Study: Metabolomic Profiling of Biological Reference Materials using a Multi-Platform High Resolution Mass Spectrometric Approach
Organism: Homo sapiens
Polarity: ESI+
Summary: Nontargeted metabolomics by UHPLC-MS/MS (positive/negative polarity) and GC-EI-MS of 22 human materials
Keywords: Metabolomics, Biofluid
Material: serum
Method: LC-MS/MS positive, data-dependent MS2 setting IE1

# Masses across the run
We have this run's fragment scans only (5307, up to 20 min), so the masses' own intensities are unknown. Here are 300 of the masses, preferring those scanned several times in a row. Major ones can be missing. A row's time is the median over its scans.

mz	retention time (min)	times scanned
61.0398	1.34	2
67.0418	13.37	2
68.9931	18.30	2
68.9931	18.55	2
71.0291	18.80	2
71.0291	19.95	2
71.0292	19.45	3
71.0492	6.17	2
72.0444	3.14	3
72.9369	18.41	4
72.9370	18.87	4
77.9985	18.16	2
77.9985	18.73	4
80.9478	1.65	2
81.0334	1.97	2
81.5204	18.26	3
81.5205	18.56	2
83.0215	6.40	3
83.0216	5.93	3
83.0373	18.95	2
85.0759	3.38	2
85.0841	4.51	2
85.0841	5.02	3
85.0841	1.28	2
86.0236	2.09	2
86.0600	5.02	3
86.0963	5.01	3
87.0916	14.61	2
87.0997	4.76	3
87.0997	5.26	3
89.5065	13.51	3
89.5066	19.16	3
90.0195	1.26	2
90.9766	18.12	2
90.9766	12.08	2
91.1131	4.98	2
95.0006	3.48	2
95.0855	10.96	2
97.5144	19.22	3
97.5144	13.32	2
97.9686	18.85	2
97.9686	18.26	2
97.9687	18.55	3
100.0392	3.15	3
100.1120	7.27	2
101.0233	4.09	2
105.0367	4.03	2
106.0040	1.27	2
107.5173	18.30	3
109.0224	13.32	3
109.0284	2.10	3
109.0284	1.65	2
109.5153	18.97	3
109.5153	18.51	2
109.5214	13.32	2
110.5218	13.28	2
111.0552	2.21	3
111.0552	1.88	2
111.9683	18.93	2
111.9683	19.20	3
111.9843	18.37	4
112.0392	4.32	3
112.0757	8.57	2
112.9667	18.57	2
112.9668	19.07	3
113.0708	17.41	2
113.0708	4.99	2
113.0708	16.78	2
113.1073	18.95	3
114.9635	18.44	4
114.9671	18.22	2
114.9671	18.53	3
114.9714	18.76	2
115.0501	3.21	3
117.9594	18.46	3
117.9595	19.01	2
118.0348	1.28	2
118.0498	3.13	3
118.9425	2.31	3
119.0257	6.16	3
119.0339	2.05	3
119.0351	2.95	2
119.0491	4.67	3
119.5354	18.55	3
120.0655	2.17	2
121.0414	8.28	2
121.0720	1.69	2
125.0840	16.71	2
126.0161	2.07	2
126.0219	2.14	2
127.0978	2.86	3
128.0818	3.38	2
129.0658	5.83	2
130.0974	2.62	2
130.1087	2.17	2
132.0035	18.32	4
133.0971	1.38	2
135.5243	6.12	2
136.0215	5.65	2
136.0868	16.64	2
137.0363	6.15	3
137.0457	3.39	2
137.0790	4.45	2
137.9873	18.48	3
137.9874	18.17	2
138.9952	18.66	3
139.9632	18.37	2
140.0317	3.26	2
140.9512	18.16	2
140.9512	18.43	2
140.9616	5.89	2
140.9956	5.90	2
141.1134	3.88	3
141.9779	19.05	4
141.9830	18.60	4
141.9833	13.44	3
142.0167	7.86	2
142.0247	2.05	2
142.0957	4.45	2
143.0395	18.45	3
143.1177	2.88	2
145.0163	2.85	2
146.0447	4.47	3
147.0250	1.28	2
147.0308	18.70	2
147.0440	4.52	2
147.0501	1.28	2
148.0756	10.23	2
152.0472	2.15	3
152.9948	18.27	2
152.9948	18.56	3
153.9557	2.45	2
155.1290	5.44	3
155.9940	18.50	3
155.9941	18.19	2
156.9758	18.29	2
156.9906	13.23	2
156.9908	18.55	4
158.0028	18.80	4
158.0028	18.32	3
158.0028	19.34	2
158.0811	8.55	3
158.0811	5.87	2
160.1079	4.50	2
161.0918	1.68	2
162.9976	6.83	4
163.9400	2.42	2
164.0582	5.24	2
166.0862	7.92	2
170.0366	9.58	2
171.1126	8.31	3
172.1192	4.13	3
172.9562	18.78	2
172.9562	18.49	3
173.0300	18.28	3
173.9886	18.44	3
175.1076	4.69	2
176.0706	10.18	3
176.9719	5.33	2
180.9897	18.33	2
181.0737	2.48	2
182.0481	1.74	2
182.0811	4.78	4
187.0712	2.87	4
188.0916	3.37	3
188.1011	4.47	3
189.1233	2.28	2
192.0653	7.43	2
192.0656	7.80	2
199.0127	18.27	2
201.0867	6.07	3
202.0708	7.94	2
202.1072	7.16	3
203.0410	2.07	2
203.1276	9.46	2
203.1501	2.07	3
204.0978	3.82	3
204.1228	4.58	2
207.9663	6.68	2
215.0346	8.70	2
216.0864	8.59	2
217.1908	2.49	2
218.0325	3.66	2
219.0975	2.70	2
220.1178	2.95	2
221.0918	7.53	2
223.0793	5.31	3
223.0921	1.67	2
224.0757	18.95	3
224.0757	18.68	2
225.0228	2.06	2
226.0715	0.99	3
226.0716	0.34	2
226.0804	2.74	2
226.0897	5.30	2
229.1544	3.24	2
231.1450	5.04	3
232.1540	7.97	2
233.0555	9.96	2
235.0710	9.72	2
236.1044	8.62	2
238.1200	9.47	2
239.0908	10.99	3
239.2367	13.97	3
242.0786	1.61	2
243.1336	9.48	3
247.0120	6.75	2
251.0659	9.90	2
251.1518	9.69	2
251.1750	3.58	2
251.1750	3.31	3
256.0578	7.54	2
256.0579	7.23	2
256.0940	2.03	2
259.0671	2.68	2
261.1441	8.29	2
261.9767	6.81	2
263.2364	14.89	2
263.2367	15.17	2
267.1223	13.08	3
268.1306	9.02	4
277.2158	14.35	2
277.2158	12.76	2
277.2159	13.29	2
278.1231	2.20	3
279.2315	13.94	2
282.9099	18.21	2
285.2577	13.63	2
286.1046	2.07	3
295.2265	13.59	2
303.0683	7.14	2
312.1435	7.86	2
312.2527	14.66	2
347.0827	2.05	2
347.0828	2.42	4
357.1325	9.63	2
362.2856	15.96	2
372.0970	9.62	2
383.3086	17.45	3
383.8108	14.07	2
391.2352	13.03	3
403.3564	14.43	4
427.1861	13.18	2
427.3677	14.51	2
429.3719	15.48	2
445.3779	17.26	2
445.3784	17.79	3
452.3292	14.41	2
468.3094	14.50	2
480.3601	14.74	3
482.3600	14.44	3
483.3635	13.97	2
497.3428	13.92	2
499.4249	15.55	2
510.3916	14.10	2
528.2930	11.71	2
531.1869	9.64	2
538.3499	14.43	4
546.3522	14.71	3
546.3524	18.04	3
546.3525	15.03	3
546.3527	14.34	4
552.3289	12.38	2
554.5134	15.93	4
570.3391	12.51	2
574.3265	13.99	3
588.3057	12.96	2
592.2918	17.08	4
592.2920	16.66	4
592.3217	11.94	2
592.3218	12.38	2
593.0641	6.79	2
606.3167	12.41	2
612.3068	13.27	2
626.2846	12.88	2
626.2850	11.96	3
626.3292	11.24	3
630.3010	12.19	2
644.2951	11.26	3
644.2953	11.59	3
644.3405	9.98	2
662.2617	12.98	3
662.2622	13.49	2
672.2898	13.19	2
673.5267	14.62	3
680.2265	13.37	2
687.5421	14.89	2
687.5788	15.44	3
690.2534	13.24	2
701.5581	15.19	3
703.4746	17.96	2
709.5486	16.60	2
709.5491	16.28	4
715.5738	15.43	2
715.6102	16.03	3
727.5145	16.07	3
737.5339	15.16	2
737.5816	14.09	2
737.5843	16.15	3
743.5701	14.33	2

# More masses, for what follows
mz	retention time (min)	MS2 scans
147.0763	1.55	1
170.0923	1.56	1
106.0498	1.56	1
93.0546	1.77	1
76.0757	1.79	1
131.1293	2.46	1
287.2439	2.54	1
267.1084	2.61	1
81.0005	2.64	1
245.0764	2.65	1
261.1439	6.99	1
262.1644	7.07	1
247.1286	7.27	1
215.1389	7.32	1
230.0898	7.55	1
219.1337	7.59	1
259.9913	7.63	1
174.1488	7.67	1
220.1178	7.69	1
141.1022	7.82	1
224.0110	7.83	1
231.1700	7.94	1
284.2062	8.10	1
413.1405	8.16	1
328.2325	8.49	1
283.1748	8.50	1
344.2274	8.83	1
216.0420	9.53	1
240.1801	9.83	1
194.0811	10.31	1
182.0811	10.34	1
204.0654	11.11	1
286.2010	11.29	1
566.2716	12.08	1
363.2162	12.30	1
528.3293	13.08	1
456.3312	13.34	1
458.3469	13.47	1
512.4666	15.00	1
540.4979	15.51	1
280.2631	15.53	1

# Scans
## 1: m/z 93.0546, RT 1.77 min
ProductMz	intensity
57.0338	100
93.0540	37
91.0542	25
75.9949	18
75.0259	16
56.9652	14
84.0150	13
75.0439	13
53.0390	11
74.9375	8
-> [M+H]+ of C3H8O3; best candidate, uncertain: Glycerol, OCC(O)CO. This scan alone may not settle the call. (p = 0.58).
Possible structures for C3H8O3 [M+H]+ (probability):
Glycerol, OCC(O)CO 58%
propane-1,1,2-triol, CC(O)C(O)O 6%
propane-1,2,2-triol, CC(O)(O)CO 4%
other 32%
Peak formulas, by exact mass:
93.0540: C3H9O3+ (precursor)
75.0439: C3H7O2+ (H2O lost)
57.0338: C3H5O+ (2 H2O lost)

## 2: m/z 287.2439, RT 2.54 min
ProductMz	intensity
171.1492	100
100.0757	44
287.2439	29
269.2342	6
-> [M+H]+ of C14H30N4O2, probably N1,N12-Diacetylspermine, CC(=O)NCCCNCCCCNCCCNC(C)=O. (p = 0.72).
Possible structures for C14H30N4O2 [M+H]+ (probability):
N1,N12-Diacetylspermine, CC(=O)NCCCNCCCCNCCCNC(C)=O 72%
other 28%
Peak formulas, by exact mass:
287.2439: C14H31N4O2+ (precursor)
269.2342: C14H29N4O+ (H2O lost)
171.1492: C9H19N2O+ from *CCCCNCCCNC(C)=O
100.0757: C5H10NO+ from *CCCNC(C)=O

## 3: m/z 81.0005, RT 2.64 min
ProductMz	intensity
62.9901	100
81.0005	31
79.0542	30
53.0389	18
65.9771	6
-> [M+H]+ of CH4O2S, probably methanesulfinic acid, CS(=O)O. (p = 0.71).
Possible structures for CH4O2S [M+H]+ (probability):
methanesulfinic acid, CS(=O)O 71%
other 29%
Peak formulas, by exact mass:
81.0005: CH5O2S+ (precursor)
62.9901: CH3OS+ (H2O lost)

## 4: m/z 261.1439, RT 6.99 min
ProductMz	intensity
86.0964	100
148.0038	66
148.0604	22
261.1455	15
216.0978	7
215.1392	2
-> [M+H]+ of C11H20N2O5; probably Leu-Glu, CC(C)CC(N)C(=O)NC(CCC(=O)O)C(=O)O or a near isomer. (p = 0.82).
Peak formulas, by exact mass:
261.1455: C11H21N2O5+ (precursor)
148.0604: C5H10NO4+
86.0964: C5H12N+

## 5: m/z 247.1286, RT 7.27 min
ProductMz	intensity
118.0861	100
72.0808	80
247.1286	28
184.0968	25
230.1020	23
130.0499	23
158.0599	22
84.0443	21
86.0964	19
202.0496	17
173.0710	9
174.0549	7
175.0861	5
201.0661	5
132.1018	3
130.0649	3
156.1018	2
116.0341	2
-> [M+H]+ of C10H18N2O5; best candidate, uncertain: gamma-glutamylvaline, CC(C)C(NC(=O)CCC(N)C(=O)O)C(=O)O. (p = 0.68).
Possible structures for C10H18N2O5 [M+H]+ (probability):
gamma-glutamylvaline, CC(C)C(NC(=O)CCC(N)C(=O)O)C(=O)O 68%
2-amino-5-[[(1S)-1-carboxybutyl]amino]-5-oxopentanoic acid, CCCC(NC(=O)CCC(N)C(=O)O)C(=O)O 4%
other 28%
Peak formulas, by exact mass:
247.1286: C10H19N2O5+ (precursor)
230.1020: C10H16NO5+ (NH3 lost)
184.0968: C9H14NO3+ (CH5NO2 lost)
175.0861: C10H11N2O+
158.0599: C10H8NO+
130.0499: C5H8NO3+
118.0861: C5H12NO2+
86.0964: C5H12N+
84.0443: C4H6NO+
72.0808: C4H10N+

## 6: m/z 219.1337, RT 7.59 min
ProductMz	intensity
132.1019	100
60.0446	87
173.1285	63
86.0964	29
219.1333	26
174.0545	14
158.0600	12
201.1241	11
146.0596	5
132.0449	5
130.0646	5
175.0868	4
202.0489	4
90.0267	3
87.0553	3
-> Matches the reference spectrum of Serylleucine. Formula C9H18N2O4, ion [M+H]+, structure CC(C)CC(NC(=O)C(N)CO)C(=O)O. Stereochemistry is not determined.
Peak formulas, by exact mass:
219.1333: C9H19N2O4+ (precursor)
201.1241: C9H17N2O3+ (H2O lost)
173.1285: C8H17N2O2+ (CH2O2 lost)
132.1019: C6H14NO2+ (C3H5NO2 lost)
87.0553: C3H7N2O+
86.0964: C5H12N+
60.0446: C2H6NO+

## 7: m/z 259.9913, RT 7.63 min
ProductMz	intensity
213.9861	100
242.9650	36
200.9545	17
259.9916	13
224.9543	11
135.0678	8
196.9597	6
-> [M+H]+ of C9H10BrNO3, probably 3-Bromo-tyrosine, NC(Cc1ccc(O)c(Br)c1)C(=O)O. (p = 0.75).
Possible structures for C9H10BrNO3 [M+H]+ (probability):
3-Bromo-tyrosine, NC(Cc1ccc(O)c(Br)c1)C(=O)O 75%
other 25%
Peak formulas, by exact mass:
259.9916: C9H11BrNO3+ (precursor)
242.9650: C9H8BrO3+ (NH3 lost)
224.9543: C9H6BrO2+ (H2O + NH3 lost)
213.9861: C8H9BrNO+ (CH2O2 lost)
200.9545: C7H6BrO2+ (C2H5NO lost)
196.9597: C8H6BrO+ (CH5NO2 lost)

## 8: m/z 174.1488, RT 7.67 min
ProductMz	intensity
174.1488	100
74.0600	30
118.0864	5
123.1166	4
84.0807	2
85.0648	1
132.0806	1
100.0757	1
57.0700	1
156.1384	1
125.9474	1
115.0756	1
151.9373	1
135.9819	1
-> C9H19NO2, [M+H]+: CC1(C)CC(O)CC(C)(C)N1O or an isomer (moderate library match).
Peak formulas, by exact mass:
174.1488: C9H20NO2+ (precursor)
118.0864: C5H12NO2+ (C4H8 lost)
100.0757: C5H10NO+ (C4H10O lost)
85.0648: C5H9O+ (C4H11NO lost)
74.0600: C3H8NO+
57.0700: C4H9+

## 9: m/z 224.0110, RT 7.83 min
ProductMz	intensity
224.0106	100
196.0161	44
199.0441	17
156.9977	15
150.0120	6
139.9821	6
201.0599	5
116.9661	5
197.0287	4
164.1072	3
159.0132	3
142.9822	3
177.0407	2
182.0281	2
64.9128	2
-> [M+H]+ of C10H6ClNO3; best candidate, uncertain: 7-Chlorokynurenic acid, O=C(O)c1cc(=O)c2ccc(Cl)cc2[nH]1.

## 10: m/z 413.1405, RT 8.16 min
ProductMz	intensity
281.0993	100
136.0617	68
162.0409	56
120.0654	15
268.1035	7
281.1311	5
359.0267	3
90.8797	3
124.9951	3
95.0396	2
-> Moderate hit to N6-Threonylcarbamoyladenosine, CC(O)C(NC(=O)Nc1ncnc2c1ncn2C1OC(CO)C(O)C1O)C(=O)O; C15H20N6O8 as [M+H]+. The formula is firmer than the structure.
Peak formulas, by exact mass:
281.0993: C10H13N6O4+
162.0409: C6H4N5O+
136.0617: C5H6N5+
120.0654: C4H10NO3+

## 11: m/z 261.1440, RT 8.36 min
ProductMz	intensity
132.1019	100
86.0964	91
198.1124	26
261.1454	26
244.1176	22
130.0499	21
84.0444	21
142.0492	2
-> Neutral formula C11H20N2O5 ([M+H]+); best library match gamma-Glutamylleucine, SMILES CC(C)CC(N=C(O)CCC(N)C(=O)O)C(=O)O. Stereochemistry is not determined.
Peak formulas, by exact mass:
261.1454: C11H21N2O5+ (precursor)
244.1176: C11H18NO5+ (NH3 lost)
198.1124: C10H16NO3+ (CH5NO2 lost)
142.0492: C6H8NO3+
132.1019: C6H14NO2+
130.0499: C5H8NO3+
86.0964: C5H12N+
84.0444: C4H6NO+

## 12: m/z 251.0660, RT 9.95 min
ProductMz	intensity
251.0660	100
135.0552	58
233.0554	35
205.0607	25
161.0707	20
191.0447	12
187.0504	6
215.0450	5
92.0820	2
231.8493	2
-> [M+H]+ of C11H10N2O5; best candidate, uncertain: 2-(1,3-benzoxazol-2-ylamino)butanedioic acid, O=C(O)CC(Nc1nc2ccccc2o1)C(=O)O. (p = 0.59).
Possible structures for C11H10N2O5 [M+H]+ (probability):
2-(1,3-benzoxazol-2-ylamino)butanedioic acid, O=C(O)CC(Nc1nc2ccccc2o1)C(=O)O 59%
O=C(O)CC(C(=O)O)n1c(=O)[nH]c2ccccc21 (in silico) 5%
other 36%
Peak formulas, by exact mass:
251.0660: C11H11N2O5+ (precursor)
233.0554: C11H9N2O4+ (H2O lost)
215.0450: C11H7N2O3+ (2 H2O lost)
205.0607: C10H9N2O3+ (CH2O2 lost)
191.0447: C9H7N2O3+ (C2H4O2 lost)
187.0504: C10H7N2O2+ (CH2O2 + H2O lost)
161.0707: C9H9N2O+ (C2H2O4 lost)
135.0552: C7H7N2O+

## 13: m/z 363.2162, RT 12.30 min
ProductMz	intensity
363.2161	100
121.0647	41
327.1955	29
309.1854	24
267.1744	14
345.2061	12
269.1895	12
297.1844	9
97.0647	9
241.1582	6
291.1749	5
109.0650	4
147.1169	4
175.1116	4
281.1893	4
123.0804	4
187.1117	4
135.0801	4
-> C21H30O5, seen as [M+H]+. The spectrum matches Hydrocortisone, CC12CCC(=O)C=C1CCC1C2C(O)CC2(C)C1CCC2(O)C(=O)CO (MSI level 2).
Peak formulas, by exact mass:
363.2161: C21H31O5+ (precursor)
345.2061: C21H29O4+ (H2O lost)
327.1955: C21H27O3+ (2 H2O lost)
309.1854: C21H25O2+ (3 H2O lost)
297.1844: C20H25O2+
291.1749: C21H23O+
281.1893: C20H25O+
269.1895: C19H25O+ (C2H6O4 lost)
267.1744: C19H23O+
241.1582: C17H21O+
187.1117: C13H15O+
175.1116: C12H15O+
147.1169: C11H15+
135.0801: C9H11O+
123.0804: C8H11O+
121.0647: C8H9O+
109.0650: C7H9O+
97.0647: C6H9O+

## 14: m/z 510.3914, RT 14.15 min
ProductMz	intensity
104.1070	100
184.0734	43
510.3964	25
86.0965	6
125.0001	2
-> LPC O-18:0, C26H56NO6P, [M+H]+ (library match). Branching and the place of the chain on the backbone are not determined.
Peak formulas, by exact mass:
510.3964: C26H57NO6P+ (precursor)
184.0734: C5H15NO4P+
125.0001: C2H6O4P+
104.1070: C5H14NO+
86.0965: C5H12N+

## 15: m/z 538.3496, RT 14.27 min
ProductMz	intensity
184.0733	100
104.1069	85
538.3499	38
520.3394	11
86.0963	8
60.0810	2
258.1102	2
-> Lipid LPC 18:1;O (C26H52NO8P, [M+H]+); chains and positions are not fixed. (p = 0.91).
Peak formulas, by exact mass:
538.3499: C26H53NO8P+ (precursor)
520.3394: C26H51NO7P+ (H2O lost)
184.0733: C5H15NO4P+
104.1069: C5H14NO+
86.0963: C5H12N+

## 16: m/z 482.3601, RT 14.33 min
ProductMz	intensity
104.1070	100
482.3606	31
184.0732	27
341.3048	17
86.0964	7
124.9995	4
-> Lipid LPC O-16:0 (C24H52NO6P, [M+H]+), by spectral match. The spectrum gives chain length, not branching or attachment site.
Peak formulas, by exact mass:
482.3606: C24H53NO6P+ (precursor)
184.0732: C5H15NO4P+
124.9995: C2H6O4P+
104.1070: C5H14NO+
86.0964: C5H12N+

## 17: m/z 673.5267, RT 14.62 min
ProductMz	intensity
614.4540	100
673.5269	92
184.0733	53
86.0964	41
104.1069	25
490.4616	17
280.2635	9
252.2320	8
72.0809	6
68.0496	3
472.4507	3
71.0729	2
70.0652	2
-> Lipid SM 32:2;O2 (C37H73N2O6P, [M+H]+); chains and positions are not fixed. (p = 0.93).
Peak formulas, by exact mass:
673.5269: C37H74N2O6P+ (precursor)
614.4540: C34H65NO6P+ (C3H9N lost)
490.4616: C32H60NO2+
280.2635: C18H34NO+
252.2320: C16H30NO+
184.0733: C5H15NO4P+
104.1069: C5H14NO+
86.0964: C5H12N+
72.0809: C4H10N+

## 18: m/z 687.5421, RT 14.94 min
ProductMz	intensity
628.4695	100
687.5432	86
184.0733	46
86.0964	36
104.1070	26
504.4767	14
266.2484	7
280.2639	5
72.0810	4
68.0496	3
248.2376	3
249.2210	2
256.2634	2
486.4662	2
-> Probably SM 33:2;O2, C38H75N2O6P, as [M+H]+. (p = 0.90).
Peak formulas, by exact mass:
687.5432: C38H76N2O6P+ (precursor)
628.4695: C35H67NO6P+ (C3H9N lost)
504.4767: C33H62NO2+
280.2639: C18H34NO+
266.2484: C17H32NO+
184.0733: C5H15NO4P+
104.1070: C5H14NO+
86.0964: C5H12N+
72.0810: C4H10N+

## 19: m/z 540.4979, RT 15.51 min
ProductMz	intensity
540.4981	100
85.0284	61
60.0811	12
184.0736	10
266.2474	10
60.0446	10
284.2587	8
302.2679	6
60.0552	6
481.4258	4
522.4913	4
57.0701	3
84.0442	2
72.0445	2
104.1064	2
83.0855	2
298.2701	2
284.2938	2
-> CAR 26:0, C33H65NO4, [M+H]+; acylcarnitine by its class-specific fragments.
Peak formulas, by exact mass:
540.4981: C33H66NO4+ (precursor)
481.4258: C30H57O4+ (C3H9N lost)
302.2679: C17H36NO3+
284.2587: C17H34NO2+
266.2474: C17H32NO+
85.0284: C4H5O2+
60.0811: C3H10N+
60.0446: C2H6NO+
57.0701: C4H9+

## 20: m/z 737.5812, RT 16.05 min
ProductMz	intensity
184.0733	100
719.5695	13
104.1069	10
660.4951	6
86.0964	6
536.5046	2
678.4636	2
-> Lipid PC 31:0 (C39H78NO8P, [M+NH4]+); chains and positions are not fixed. (p = 0.93).
Peak formulas, by exact mass:
719.5695: C39H80N2O7P+ (H2O lost)
660.4951: C36H71NO7P+
184.0733: C5H15NO4P+
104.1069: C5H14NO+
86.0964: C5H12N+

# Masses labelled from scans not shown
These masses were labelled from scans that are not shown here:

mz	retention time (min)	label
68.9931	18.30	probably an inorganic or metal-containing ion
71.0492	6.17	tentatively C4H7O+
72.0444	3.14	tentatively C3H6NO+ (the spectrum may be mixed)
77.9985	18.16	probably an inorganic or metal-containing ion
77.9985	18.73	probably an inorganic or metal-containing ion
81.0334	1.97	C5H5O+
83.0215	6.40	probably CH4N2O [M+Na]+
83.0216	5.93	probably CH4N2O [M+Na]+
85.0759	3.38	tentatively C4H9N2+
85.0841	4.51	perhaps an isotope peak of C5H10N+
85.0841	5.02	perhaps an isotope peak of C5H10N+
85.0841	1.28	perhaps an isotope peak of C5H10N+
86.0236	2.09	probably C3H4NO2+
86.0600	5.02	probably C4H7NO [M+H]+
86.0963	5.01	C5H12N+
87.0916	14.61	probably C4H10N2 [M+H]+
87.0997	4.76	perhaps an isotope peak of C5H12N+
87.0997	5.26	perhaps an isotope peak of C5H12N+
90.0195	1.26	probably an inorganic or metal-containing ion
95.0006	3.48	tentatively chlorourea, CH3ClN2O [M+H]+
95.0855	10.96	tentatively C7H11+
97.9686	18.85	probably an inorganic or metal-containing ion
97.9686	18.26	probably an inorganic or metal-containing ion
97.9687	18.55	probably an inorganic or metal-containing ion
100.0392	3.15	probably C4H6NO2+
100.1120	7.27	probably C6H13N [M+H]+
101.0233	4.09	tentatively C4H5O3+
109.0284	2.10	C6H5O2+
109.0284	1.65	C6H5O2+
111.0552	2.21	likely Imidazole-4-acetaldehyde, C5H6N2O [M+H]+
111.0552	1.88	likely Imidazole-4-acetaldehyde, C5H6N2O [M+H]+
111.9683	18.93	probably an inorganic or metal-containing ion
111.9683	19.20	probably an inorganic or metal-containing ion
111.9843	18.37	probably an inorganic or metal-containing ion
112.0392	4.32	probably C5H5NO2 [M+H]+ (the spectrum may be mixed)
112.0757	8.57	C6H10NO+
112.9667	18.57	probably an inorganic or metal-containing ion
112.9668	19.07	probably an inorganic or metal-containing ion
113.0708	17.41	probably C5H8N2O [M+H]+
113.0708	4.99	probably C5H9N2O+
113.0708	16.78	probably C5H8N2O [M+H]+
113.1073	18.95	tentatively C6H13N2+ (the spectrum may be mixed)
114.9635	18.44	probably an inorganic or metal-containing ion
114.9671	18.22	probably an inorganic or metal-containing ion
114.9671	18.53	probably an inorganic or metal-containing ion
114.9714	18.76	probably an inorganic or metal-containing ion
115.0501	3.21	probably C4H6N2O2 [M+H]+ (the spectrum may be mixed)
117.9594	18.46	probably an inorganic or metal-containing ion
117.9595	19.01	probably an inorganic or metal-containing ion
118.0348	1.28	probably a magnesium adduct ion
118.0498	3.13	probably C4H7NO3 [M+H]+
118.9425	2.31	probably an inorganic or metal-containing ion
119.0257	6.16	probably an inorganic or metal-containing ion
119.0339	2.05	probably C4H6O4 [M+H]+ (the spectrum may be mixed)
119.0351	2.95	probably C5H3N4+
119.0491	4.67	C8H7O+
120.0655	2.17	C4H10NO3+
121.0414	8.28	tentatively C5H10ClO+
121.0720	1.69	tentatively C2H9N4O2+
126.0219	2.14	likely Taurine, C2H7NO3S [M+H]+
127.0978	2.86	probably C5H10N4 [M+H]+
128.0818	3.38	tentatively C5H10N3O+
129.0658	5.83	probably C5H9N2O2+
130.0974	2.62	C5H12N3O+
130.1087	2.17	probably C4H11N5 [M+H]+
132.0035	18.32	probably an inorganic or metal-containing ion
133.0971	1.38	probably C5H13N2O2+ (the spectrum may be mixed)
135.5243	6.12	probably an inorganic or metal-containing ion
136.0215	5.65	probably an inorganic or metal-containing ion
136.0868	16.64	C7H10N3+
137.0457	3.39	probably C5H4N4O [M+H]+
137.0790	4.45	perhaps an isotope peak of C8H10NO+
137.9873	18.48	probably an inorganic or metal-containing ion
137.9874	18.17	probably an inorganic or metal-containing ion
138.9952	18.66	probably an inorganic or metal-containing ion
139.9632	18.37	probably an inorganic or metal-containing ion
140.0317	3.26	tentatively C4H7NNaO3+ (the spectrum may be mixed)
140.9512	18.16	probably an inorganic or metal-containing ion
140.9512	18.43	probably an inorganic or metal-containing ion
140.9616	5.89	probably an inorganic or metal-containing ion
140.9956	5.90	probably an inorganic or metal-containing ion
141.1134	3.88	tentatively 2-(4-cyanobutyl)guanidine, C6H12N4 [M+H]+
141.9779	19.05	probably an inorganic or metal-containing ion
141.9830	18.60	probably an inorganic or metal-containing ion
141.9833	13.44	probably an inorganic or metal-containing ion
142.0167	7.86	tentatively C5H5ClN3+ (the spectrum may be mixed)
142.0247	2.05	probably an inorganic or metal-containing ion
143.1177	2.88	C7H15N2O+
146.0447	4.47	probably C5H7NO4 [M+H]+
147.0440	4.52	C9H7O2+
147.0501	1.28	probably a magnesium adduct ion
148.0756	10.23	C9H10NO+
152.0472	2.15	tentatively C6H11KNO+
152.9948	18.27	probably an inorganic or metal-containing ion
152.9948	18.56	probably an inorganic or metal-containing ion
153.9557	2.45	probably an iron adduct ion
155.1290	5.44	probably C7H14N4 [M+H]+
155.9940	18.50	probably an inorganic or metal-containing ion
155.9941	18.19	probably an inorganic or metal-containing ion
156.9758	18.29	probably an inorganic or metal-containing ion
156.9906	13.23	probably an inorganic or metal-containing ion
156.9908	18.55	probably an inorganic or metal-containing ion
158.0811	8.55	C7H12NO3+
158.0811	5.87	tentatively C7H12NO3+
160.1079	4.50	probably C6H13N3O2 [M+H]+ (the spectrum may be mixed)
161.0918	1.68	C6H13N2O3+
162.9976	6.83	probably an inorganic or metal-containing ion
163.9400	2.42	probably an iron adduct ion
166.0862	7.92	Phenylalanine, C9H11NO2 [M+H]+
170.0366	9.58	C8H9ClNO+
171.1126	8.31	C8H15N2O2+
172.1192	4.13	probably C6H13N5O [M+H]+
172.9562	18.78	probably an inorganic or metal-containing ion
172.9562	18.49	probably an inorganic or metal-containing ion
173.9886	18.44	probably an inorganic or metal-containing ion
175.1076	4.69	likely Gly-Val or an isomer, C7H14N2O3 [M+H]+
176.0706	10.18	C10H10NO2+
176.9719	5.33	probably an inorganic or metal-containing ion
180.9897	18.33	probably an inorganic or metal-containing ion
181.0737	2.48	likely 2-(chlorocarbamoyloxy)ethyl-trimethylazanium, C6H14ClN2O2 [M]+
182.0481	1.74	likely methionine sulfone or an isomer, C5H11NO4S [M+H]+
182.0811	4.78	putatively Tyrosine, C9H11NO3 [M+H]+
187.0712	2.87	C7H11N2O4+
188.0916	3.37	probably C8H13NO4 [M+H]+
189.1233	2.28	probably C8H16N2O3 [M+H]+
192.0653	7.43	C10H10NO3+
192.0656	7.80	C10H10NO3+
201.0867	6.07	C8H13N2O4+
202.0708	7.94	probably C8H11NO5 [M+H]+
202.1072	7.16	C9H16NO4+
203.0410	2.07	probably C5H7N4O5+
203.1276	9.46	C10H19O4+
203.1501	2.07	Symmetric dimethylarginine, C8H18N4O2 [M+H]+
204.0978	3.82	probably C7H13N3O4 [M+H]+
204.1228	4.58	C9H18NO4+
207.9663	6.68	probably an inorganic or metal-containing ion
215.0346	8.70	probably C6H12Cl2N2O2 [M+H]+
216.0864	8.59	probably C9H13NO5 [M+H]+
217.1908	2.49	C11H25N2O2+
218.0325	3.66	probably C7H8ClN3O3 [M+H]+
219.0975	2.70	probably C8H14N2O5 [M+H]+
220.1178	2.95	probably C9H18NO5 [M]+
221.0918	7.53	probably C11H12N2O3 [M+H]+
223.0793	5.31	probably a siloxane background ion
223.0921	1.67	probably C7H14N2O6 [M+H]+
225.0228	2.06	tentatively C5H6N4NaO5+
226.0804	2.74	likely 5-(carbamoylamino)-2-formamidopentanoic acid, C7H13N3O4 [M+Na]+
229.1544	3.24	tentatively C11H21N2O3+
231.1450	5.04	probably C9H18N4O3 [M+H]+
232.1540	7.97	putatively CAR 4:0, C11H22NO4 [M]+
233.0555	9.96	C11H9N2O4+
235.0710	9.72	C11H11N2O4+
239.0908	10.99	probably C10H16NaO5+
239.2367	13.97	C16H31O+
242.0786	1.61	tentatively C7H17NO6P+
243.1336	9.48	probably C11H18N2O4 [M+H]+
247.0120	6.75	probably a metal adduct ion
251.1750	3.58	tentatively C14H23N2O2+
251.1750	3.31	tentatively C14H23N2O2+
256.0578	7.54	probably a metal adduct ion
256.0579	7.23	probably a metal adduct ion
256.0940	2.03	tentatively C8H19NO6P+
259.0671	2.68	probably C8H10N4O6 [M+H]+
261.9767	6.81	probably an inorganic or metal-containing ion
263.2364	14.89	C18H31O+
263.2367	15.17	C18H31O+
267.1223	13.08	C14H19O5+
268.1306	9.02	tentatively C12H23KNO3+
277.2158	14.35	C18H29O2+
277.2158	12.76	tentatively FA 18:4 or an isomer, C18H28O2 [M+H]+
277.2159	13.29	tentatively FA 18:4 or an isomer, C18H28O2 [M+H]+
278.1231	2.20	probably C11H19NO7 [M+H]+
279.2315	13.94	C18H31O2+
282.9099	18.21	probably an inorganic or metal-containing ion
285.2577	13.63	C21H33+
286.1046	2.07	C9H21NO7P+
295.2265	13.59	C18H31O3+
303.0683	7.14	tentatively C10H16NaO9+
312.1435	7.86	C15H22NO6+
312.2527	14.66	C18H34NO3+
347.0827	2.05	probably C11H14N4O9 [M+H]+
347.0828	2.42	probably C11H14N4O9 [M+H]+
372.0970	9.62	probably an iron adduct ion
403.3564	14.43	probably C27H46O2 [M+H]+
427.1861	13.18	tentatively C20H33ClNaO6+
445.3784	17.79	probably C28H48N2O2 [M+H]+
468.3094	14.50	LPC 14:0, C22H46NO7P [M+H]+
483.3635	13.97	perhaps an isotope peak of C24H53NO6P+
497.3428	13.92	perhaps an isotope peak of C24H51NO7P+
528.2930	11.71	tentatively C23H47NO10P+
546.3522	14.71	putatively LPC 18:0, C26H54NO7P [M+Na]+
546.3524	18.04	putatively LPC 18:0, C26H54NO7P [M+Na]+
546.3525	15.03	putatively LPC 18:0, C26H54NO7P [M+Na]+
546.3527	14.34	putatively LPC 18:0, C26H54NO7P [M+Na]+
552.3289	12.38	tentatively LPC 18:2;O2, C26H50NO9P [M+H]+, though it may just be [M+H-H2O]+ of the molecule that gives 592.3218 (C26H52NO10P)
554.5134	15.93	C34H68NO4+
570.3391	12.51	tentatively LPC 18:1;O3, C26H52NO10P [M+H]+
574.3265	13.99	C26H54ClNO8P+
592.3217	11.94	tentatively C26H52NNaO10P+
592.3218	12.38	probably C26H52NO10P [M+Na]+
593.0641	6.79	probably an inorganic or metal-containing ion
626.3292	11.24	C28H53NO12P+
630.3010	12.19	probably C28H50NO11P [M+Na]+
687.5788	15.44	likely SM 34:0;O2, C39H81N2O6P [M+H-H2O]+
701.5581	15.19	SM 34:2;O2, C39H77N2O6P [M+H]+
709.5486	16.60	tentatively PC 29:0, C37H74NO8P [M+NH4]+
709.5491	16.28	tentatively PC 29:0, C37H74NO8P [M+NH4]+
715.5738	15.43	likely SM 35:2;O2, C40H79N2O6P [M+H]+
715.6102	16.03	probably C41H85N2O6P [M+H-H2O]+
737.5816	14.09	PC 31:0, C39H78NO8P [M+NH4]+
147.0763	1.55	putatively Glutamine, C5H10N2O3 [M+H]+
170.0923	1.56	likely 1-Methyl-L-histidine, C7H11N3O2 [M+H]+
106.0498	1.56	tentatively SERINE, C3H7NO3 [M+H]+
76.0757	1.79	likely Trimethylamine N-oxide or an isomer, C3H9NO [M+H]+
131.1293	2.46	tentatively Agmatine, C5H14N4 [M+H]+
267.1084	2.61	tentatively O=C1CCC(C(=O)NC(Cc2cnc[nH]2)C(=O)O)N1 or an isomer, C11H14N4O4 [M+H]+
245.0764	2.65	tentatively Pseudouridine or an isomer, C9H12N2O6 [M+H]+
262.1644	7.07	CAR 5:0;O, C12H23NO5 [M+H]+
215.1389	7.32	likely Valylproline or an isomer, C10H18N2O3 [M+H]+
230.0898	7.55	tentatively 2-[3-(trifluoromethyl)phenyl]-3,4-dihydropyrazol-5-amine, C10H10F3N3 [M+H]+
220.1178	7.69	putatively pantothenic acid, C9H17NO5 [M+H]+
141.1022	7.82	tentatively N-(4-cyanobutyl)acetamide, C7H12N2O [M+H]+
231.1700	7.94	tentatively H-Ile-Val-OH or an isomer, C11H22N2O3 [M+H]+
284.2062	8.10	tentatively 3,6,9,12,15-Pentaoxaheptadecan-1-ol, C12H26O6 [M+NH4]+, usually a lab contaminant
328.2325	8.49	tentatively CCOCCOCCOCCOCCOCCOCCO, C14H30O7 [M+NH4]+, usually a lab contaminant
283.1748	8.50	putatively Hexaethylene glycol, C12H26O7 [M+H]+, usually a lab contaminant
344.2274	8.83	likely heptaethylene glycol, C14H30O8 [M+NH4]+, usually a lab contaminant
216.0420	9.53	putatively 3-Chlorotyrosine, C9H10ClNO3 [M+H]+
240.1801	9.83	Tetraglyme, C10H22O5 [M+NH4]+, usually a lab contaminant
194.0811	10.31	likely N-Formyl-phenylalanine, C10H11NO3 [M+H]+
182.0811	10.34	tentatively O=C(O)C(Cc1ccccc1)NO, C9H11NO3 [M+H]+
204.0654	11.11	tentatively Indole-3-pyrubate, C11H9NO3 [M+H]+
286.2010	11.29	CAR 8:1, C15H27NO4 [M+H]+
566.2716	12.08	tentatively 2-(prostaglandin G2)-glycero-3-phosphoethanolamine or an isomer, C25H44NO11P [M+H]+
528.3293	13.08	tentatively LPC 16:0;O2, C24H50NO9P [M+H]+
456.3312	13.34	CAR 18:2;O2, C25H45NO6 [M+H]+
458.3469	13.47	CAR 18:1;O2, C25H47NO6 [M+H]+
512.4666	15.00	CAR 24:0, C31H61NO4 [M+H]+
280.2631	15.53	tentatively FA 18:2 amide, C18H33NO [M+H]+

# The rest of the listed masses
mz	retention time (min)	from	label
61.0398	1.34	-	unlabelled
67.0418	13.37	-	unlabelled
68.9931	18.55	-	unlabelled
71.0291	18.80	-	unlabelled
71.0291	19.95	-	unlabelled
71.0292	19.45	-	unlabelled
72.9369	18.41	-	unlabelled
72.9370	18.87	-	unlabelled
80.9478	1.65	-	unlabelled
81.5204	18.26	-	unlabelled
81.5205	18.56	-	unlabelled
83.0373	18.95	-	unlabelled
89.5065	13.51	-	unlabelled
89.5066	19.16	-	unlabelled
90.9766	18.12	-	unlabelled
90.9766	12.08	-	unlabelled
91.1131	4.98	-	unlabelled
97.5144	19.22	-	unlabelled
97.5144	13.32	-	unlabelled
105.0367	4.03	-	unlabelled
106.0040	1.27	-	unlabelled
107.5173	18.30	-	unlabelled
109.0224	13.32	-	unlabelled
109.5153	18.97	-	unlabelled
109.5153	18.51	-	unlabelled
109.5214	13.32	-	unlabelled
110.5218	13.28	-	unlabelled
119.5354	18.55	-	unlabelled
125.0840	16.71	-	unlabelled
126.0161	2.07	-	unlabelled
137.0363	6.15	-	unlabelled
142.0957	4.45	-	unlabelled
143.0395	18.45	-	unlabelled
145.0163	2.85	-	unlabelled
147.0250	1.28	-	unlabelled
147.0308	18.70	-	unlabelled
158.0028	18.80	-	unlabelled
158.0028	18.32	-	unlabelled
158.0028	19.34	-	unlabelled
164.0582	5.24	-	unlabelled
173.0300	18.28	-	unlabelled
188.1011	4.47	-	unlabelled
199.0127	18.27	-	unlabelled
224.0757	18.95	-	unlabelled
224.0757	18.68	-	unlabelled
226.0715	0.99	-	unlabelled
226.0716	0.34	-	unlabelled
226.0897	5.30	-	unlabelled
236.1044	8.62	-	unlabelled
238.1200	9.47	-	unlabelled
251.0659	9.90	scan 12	tentatively 2-(1,3-benzoxazol-2-ylamino)butanedioic acid, C11H10N2O5 [M+H]+
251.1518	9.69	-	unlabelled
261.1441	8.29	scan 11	putatively gamma-Glutamylleucine or an isomer, C11H20N2O5 [M+H]+
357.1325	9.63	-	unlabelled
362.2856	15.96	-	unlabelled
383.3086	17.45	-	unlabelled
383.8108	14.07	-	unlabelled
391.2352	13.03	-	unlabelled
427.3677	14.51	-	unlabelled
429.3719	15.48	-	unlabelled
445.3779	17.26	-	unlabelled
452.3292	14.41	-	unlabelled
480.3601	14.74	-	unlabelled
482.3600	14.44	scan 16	putatively LPC O-16:0, C24H52NO6P [M+H]+
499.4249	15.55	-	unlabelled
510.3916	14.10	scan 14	putatively LPC O-18:0, C26H56NO6P [M+H]+
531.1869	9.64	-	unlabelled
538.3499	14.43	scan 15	LPC 18:1;O, C26H52NO8P [M+H]+
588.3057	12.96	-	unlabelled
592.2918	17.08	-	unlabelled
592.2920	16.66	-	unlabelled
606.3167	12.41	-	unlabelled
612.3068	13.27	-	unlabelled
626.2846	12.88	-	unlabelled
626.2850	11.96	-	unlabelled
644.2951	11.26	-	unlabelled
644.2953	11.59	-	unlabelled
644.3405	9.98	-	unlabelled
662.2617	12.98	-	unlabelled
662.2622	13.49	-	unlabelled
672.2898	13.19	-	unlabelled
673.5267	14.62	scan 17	SM 32:2;O2, C37H73N2O6P [M+H]+
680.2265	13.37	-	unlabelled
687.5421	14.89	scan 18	likely SM 33:2;O2, C38H75N2O6P [M+H]+
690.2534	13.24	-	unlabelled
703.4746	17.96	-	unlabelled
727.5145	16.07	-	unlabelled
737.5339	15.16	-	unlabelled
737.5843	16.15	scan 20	PC 31:0, C39H78NO8P [M+NH4]+
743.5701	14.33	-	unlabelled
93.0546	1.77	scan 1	tentatively Glycerol, C3H8O3 [M+H]+
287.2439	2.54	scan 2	likely N1,N12-Diacetylspermine, C14H30N4O2 [M+H]+
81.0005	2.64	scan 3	likely methanesulfinic acid, CH4O2S [M+H]+
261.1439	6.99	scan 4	likely Leu-Glu or an isomer, C11H20N2O5 [M+H]+
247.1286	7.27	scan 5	tentatively gamma-glutamylvaline, C10H18N2O5 [M+H]+
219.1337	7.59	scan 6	putatively Serylleucine or an isomer, C9H18N2O4 [M+H]+
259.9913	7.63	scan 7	likely 3-Bromo-tyrosine, C9H10BrNO3 [M+H]+
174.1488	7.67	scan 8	tentatively CC1(C)CC(O)CC(C)(C)N1O or an isomer, C9H19NO2 [M+H]+
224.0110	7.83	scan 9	tentatively 7-Chlorokynurenic acid, C10H6ClNO3 [M+H]+
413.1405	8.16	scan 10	tentatively N6-Threonylcarbamoyladenosine or an isomer, C15H20N6O8 [M+H]+
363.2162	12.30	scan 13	putatively Hydrocortisone, C21H30O5 [M+H]+
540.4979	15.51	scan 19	CAR 26:0, C33H65NO4 [M+H]+

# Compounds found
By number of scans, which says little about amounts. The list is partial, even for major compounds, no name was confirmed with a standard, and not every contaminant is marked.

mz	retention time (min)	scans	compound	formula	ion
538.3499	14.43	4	LPC 18:1;O	C26H52NO8P	[M+H]+
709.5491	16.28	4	tentatively PC 29:0	C37H74NO8P	[M+NH4]+
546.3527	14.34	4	putatively LPC 18:0	C26H54NO7P	[M+Na]+
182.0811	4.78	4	putatively Tyrosine	C9H11NO3	[M+H]+
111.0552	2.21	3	likely Imidazole-4-acetaldehyde	C5H6N2O	[M+H]+
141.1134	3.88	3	tentatively 2-(4-cyanobutyl)guanidine	C6H12N4	[M+H]+
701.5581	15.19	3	SM 34:2;O2	C39H77N2O6P	[M+H]+
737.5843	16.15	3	PC 31:0	C39H78NO8P	[M+NH4]+
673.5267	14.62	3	SM 32:2;O2	C37H73N2O6P	[M+H]+
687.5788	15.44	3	likely SM 34:0;O2	C39H81N2O6P	[M+H-H2O]+
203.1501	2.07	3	Symmetric dimethylarginine	C8H18N4O2	[M+H]+
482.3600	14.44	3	putatively LPC O-16:0	C24H52NO6P	[M+H]+
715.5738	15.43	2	likely SM 35:2;O2	C40H79N2O6P	[M+H]+
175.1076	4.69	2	likely Gly-Val or an isomer	C7H14N2O3	[M+H]+
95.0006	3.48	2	tentatively chlorourea	CH3ClN2O	[M+H]+
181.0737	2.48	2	likely 2-(chlorocarbamoyloxy)ethyl-trimethylazanium	C6H14ClN2O2	[M]+
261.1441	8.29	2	putatively gamma-Glutamylleucine or an isomer	C11H20N2O5	[M+H]+
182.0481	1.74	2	likely methionine sulfone or an isomer	C5H11NO4S	[M+H]+
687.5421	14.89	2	likely SM 33:2;O2	C38H75N2O6P	[M+H]+
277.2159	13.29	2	tentatively FA 18:4 or an isomer	C18H28O2	[M+H]+
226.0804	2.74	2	likely 5-(carbamoylamino)-2-formamidopentanoic acid	C7H13N3O4	[M+Na]+
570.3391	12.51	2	tentatively LPC 18:1;O3	C26H52NO10P	[M+H]+
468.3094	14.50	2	LPC 14:0	C22H46NO7P	[M+H]+
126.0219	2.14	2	likely Taurine	C2H7NO3S	[M+H]+
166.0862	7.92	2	Phenylalanine	C9H11NO2	[M+H]+
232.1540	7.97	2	putatively CAR 4:0	C11H22NO4	[M]+
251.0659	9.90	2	tentatively 2-(1,3-benzoxazol-2-ylamino)butanedioic acid	C11H10N2O5	[M+H]+
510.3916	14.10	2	putatively LPC O-18:0	C26H56NO6P	[M+H]+
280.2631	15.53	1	tentatively FA 18:2 amide	C18H33NO	[M+H]+
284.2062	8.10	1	tentatively 3,6,9,12,15-Pentaoxaheptadecan-1-ol, usually a lab contaminant	C12H26O6	[M+NH4]+
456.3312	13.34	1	CAR 18:2;O2	C25H45NO6	[M+H]+
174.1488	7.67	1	tentatively CC1(C)CC(O)CC(C)(C)N1O or an isomer	C9H19NO2	[M+H]+
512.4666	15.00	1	CAR 24:0	C31H61NO4	[M+H]+
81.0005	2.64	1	likely methanesulfinic acid	CH4O2S	[M+H]+
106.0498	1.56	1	tentatively SERINE	C3H7NO3	[M+H]+
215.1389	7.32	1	likely Valylproline or an isomer	C10H18N2O3	[M+H]+
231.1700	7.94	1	tentatively H-Ile-Val-OH or an isomer	C11H22N2O3	[M+H]+
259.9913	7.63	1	likely 3-Bromo-tyrosine	C9H10BrNO3	[M+H]+
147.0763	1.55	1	putatively Glutamine	C5H10N2O3	[M+H]+
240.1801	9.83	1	Tetraglyme, usually a lab contaminant	C10H22O5	[M+NH4]+
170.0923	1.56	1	likely 1-Methyl-L-histidine	C7H11N3O2	[M+H]+
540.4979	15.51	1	CAR 26:0	C33H65NO4	[M+H]+
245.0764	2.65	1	tentatively Pseudouridine or an isomer	C9H12N2O6	[M+H]+
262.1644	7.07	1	CAR 5:0;O	C12H23NO5	[M+H]+
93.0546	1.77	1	tentatively Glycerol	C3H8O3	[M+H]+
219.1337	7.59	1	putatively Serylleucine or an isomer	C9H18N2O4	[M+H]+
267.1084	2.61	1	tentatively O=C1CCC(C(=O)NC(Cc2cnc[nH]2)C(=O)O)N1 or an isomer	C11H14N4O4	[M+H]+
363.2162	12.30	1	putatively Hydrocortisone	C21H30O5	[M+H]+
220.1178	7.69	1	putatively pantothenic acid	C9H17NO5	[M+H]+
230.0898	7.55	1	tentatively 2-[3-(trifluoromethyl)phenyl]-3,4-dihydropyrazol-5-amine	C10H10F3N3	[M+H]+
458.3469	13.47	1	CAR 18:1;O2	C25H47NO6	[M+H]+
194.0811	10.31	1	likely N-Formyl-phenylalanine	C10H11NO3	[M+H]+
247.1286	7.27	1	tentatively gamma-glutamylvaline	C10H18N2O5	[M+H]+
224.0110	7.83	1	tentatively 7-Chlorokynurenic acid	C10H6ClNO3	[M+H]+
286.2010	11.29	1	CAR 8:1	C15H27NO4	[M+H]+
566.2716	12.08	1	tentatively 2-(prostaglandin G2)-glycero-3-phosphoethanolamine or an isomer	C25H44NO11P	[M+H]+
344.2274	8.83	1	likely heptaethylene glycol, usually a lab contaminant	C14H30O8	[M+NH4]+
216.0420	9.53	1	putatively 3-Chlorotyrosine	C9H10ClNO3	[M+H]+
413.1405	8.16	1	tentatively N6-Threonylcarbamoyladenosine or an isomer	C15H20N6O8	[M+H]+
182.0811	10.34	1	tentatively O=C(O)C(Cc1ccccc1)NO	C9H11NO3	[M+H]+
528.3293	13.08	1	tentatively LPC 16:0;O2	C24H50NO9P	[M+H]+
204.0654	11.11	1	tentatively Indole-3-pyrubate	C11H9NO3	[M+H]+
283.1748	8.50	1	putatively Hexaethylene glycol, usually a lab contaminant	C12H26O7	[M+H]+
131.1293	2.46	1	tentatively Agmatine	C5H14N4	[M+H]+
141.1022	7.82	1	tentatively N-(4-cyanobutyl)acetamide	C7H12N2O	[M+H]+
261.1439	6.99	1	likely Leu-Glu or an isomer	C11H20N2O5	[M+H]+
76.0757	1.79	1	likely Trimethylamine N-oxide or an isomer	C3H9NO	[M+H]+
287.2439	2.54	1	likely N1,N12-Diacetylspermine	C14H30N4O2	[M+H]+
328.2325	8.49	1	tentatively CCOCCOCCOCCOCCOCCOCCO, usually a lab contaminant	C14H30O7	[M+NH4]+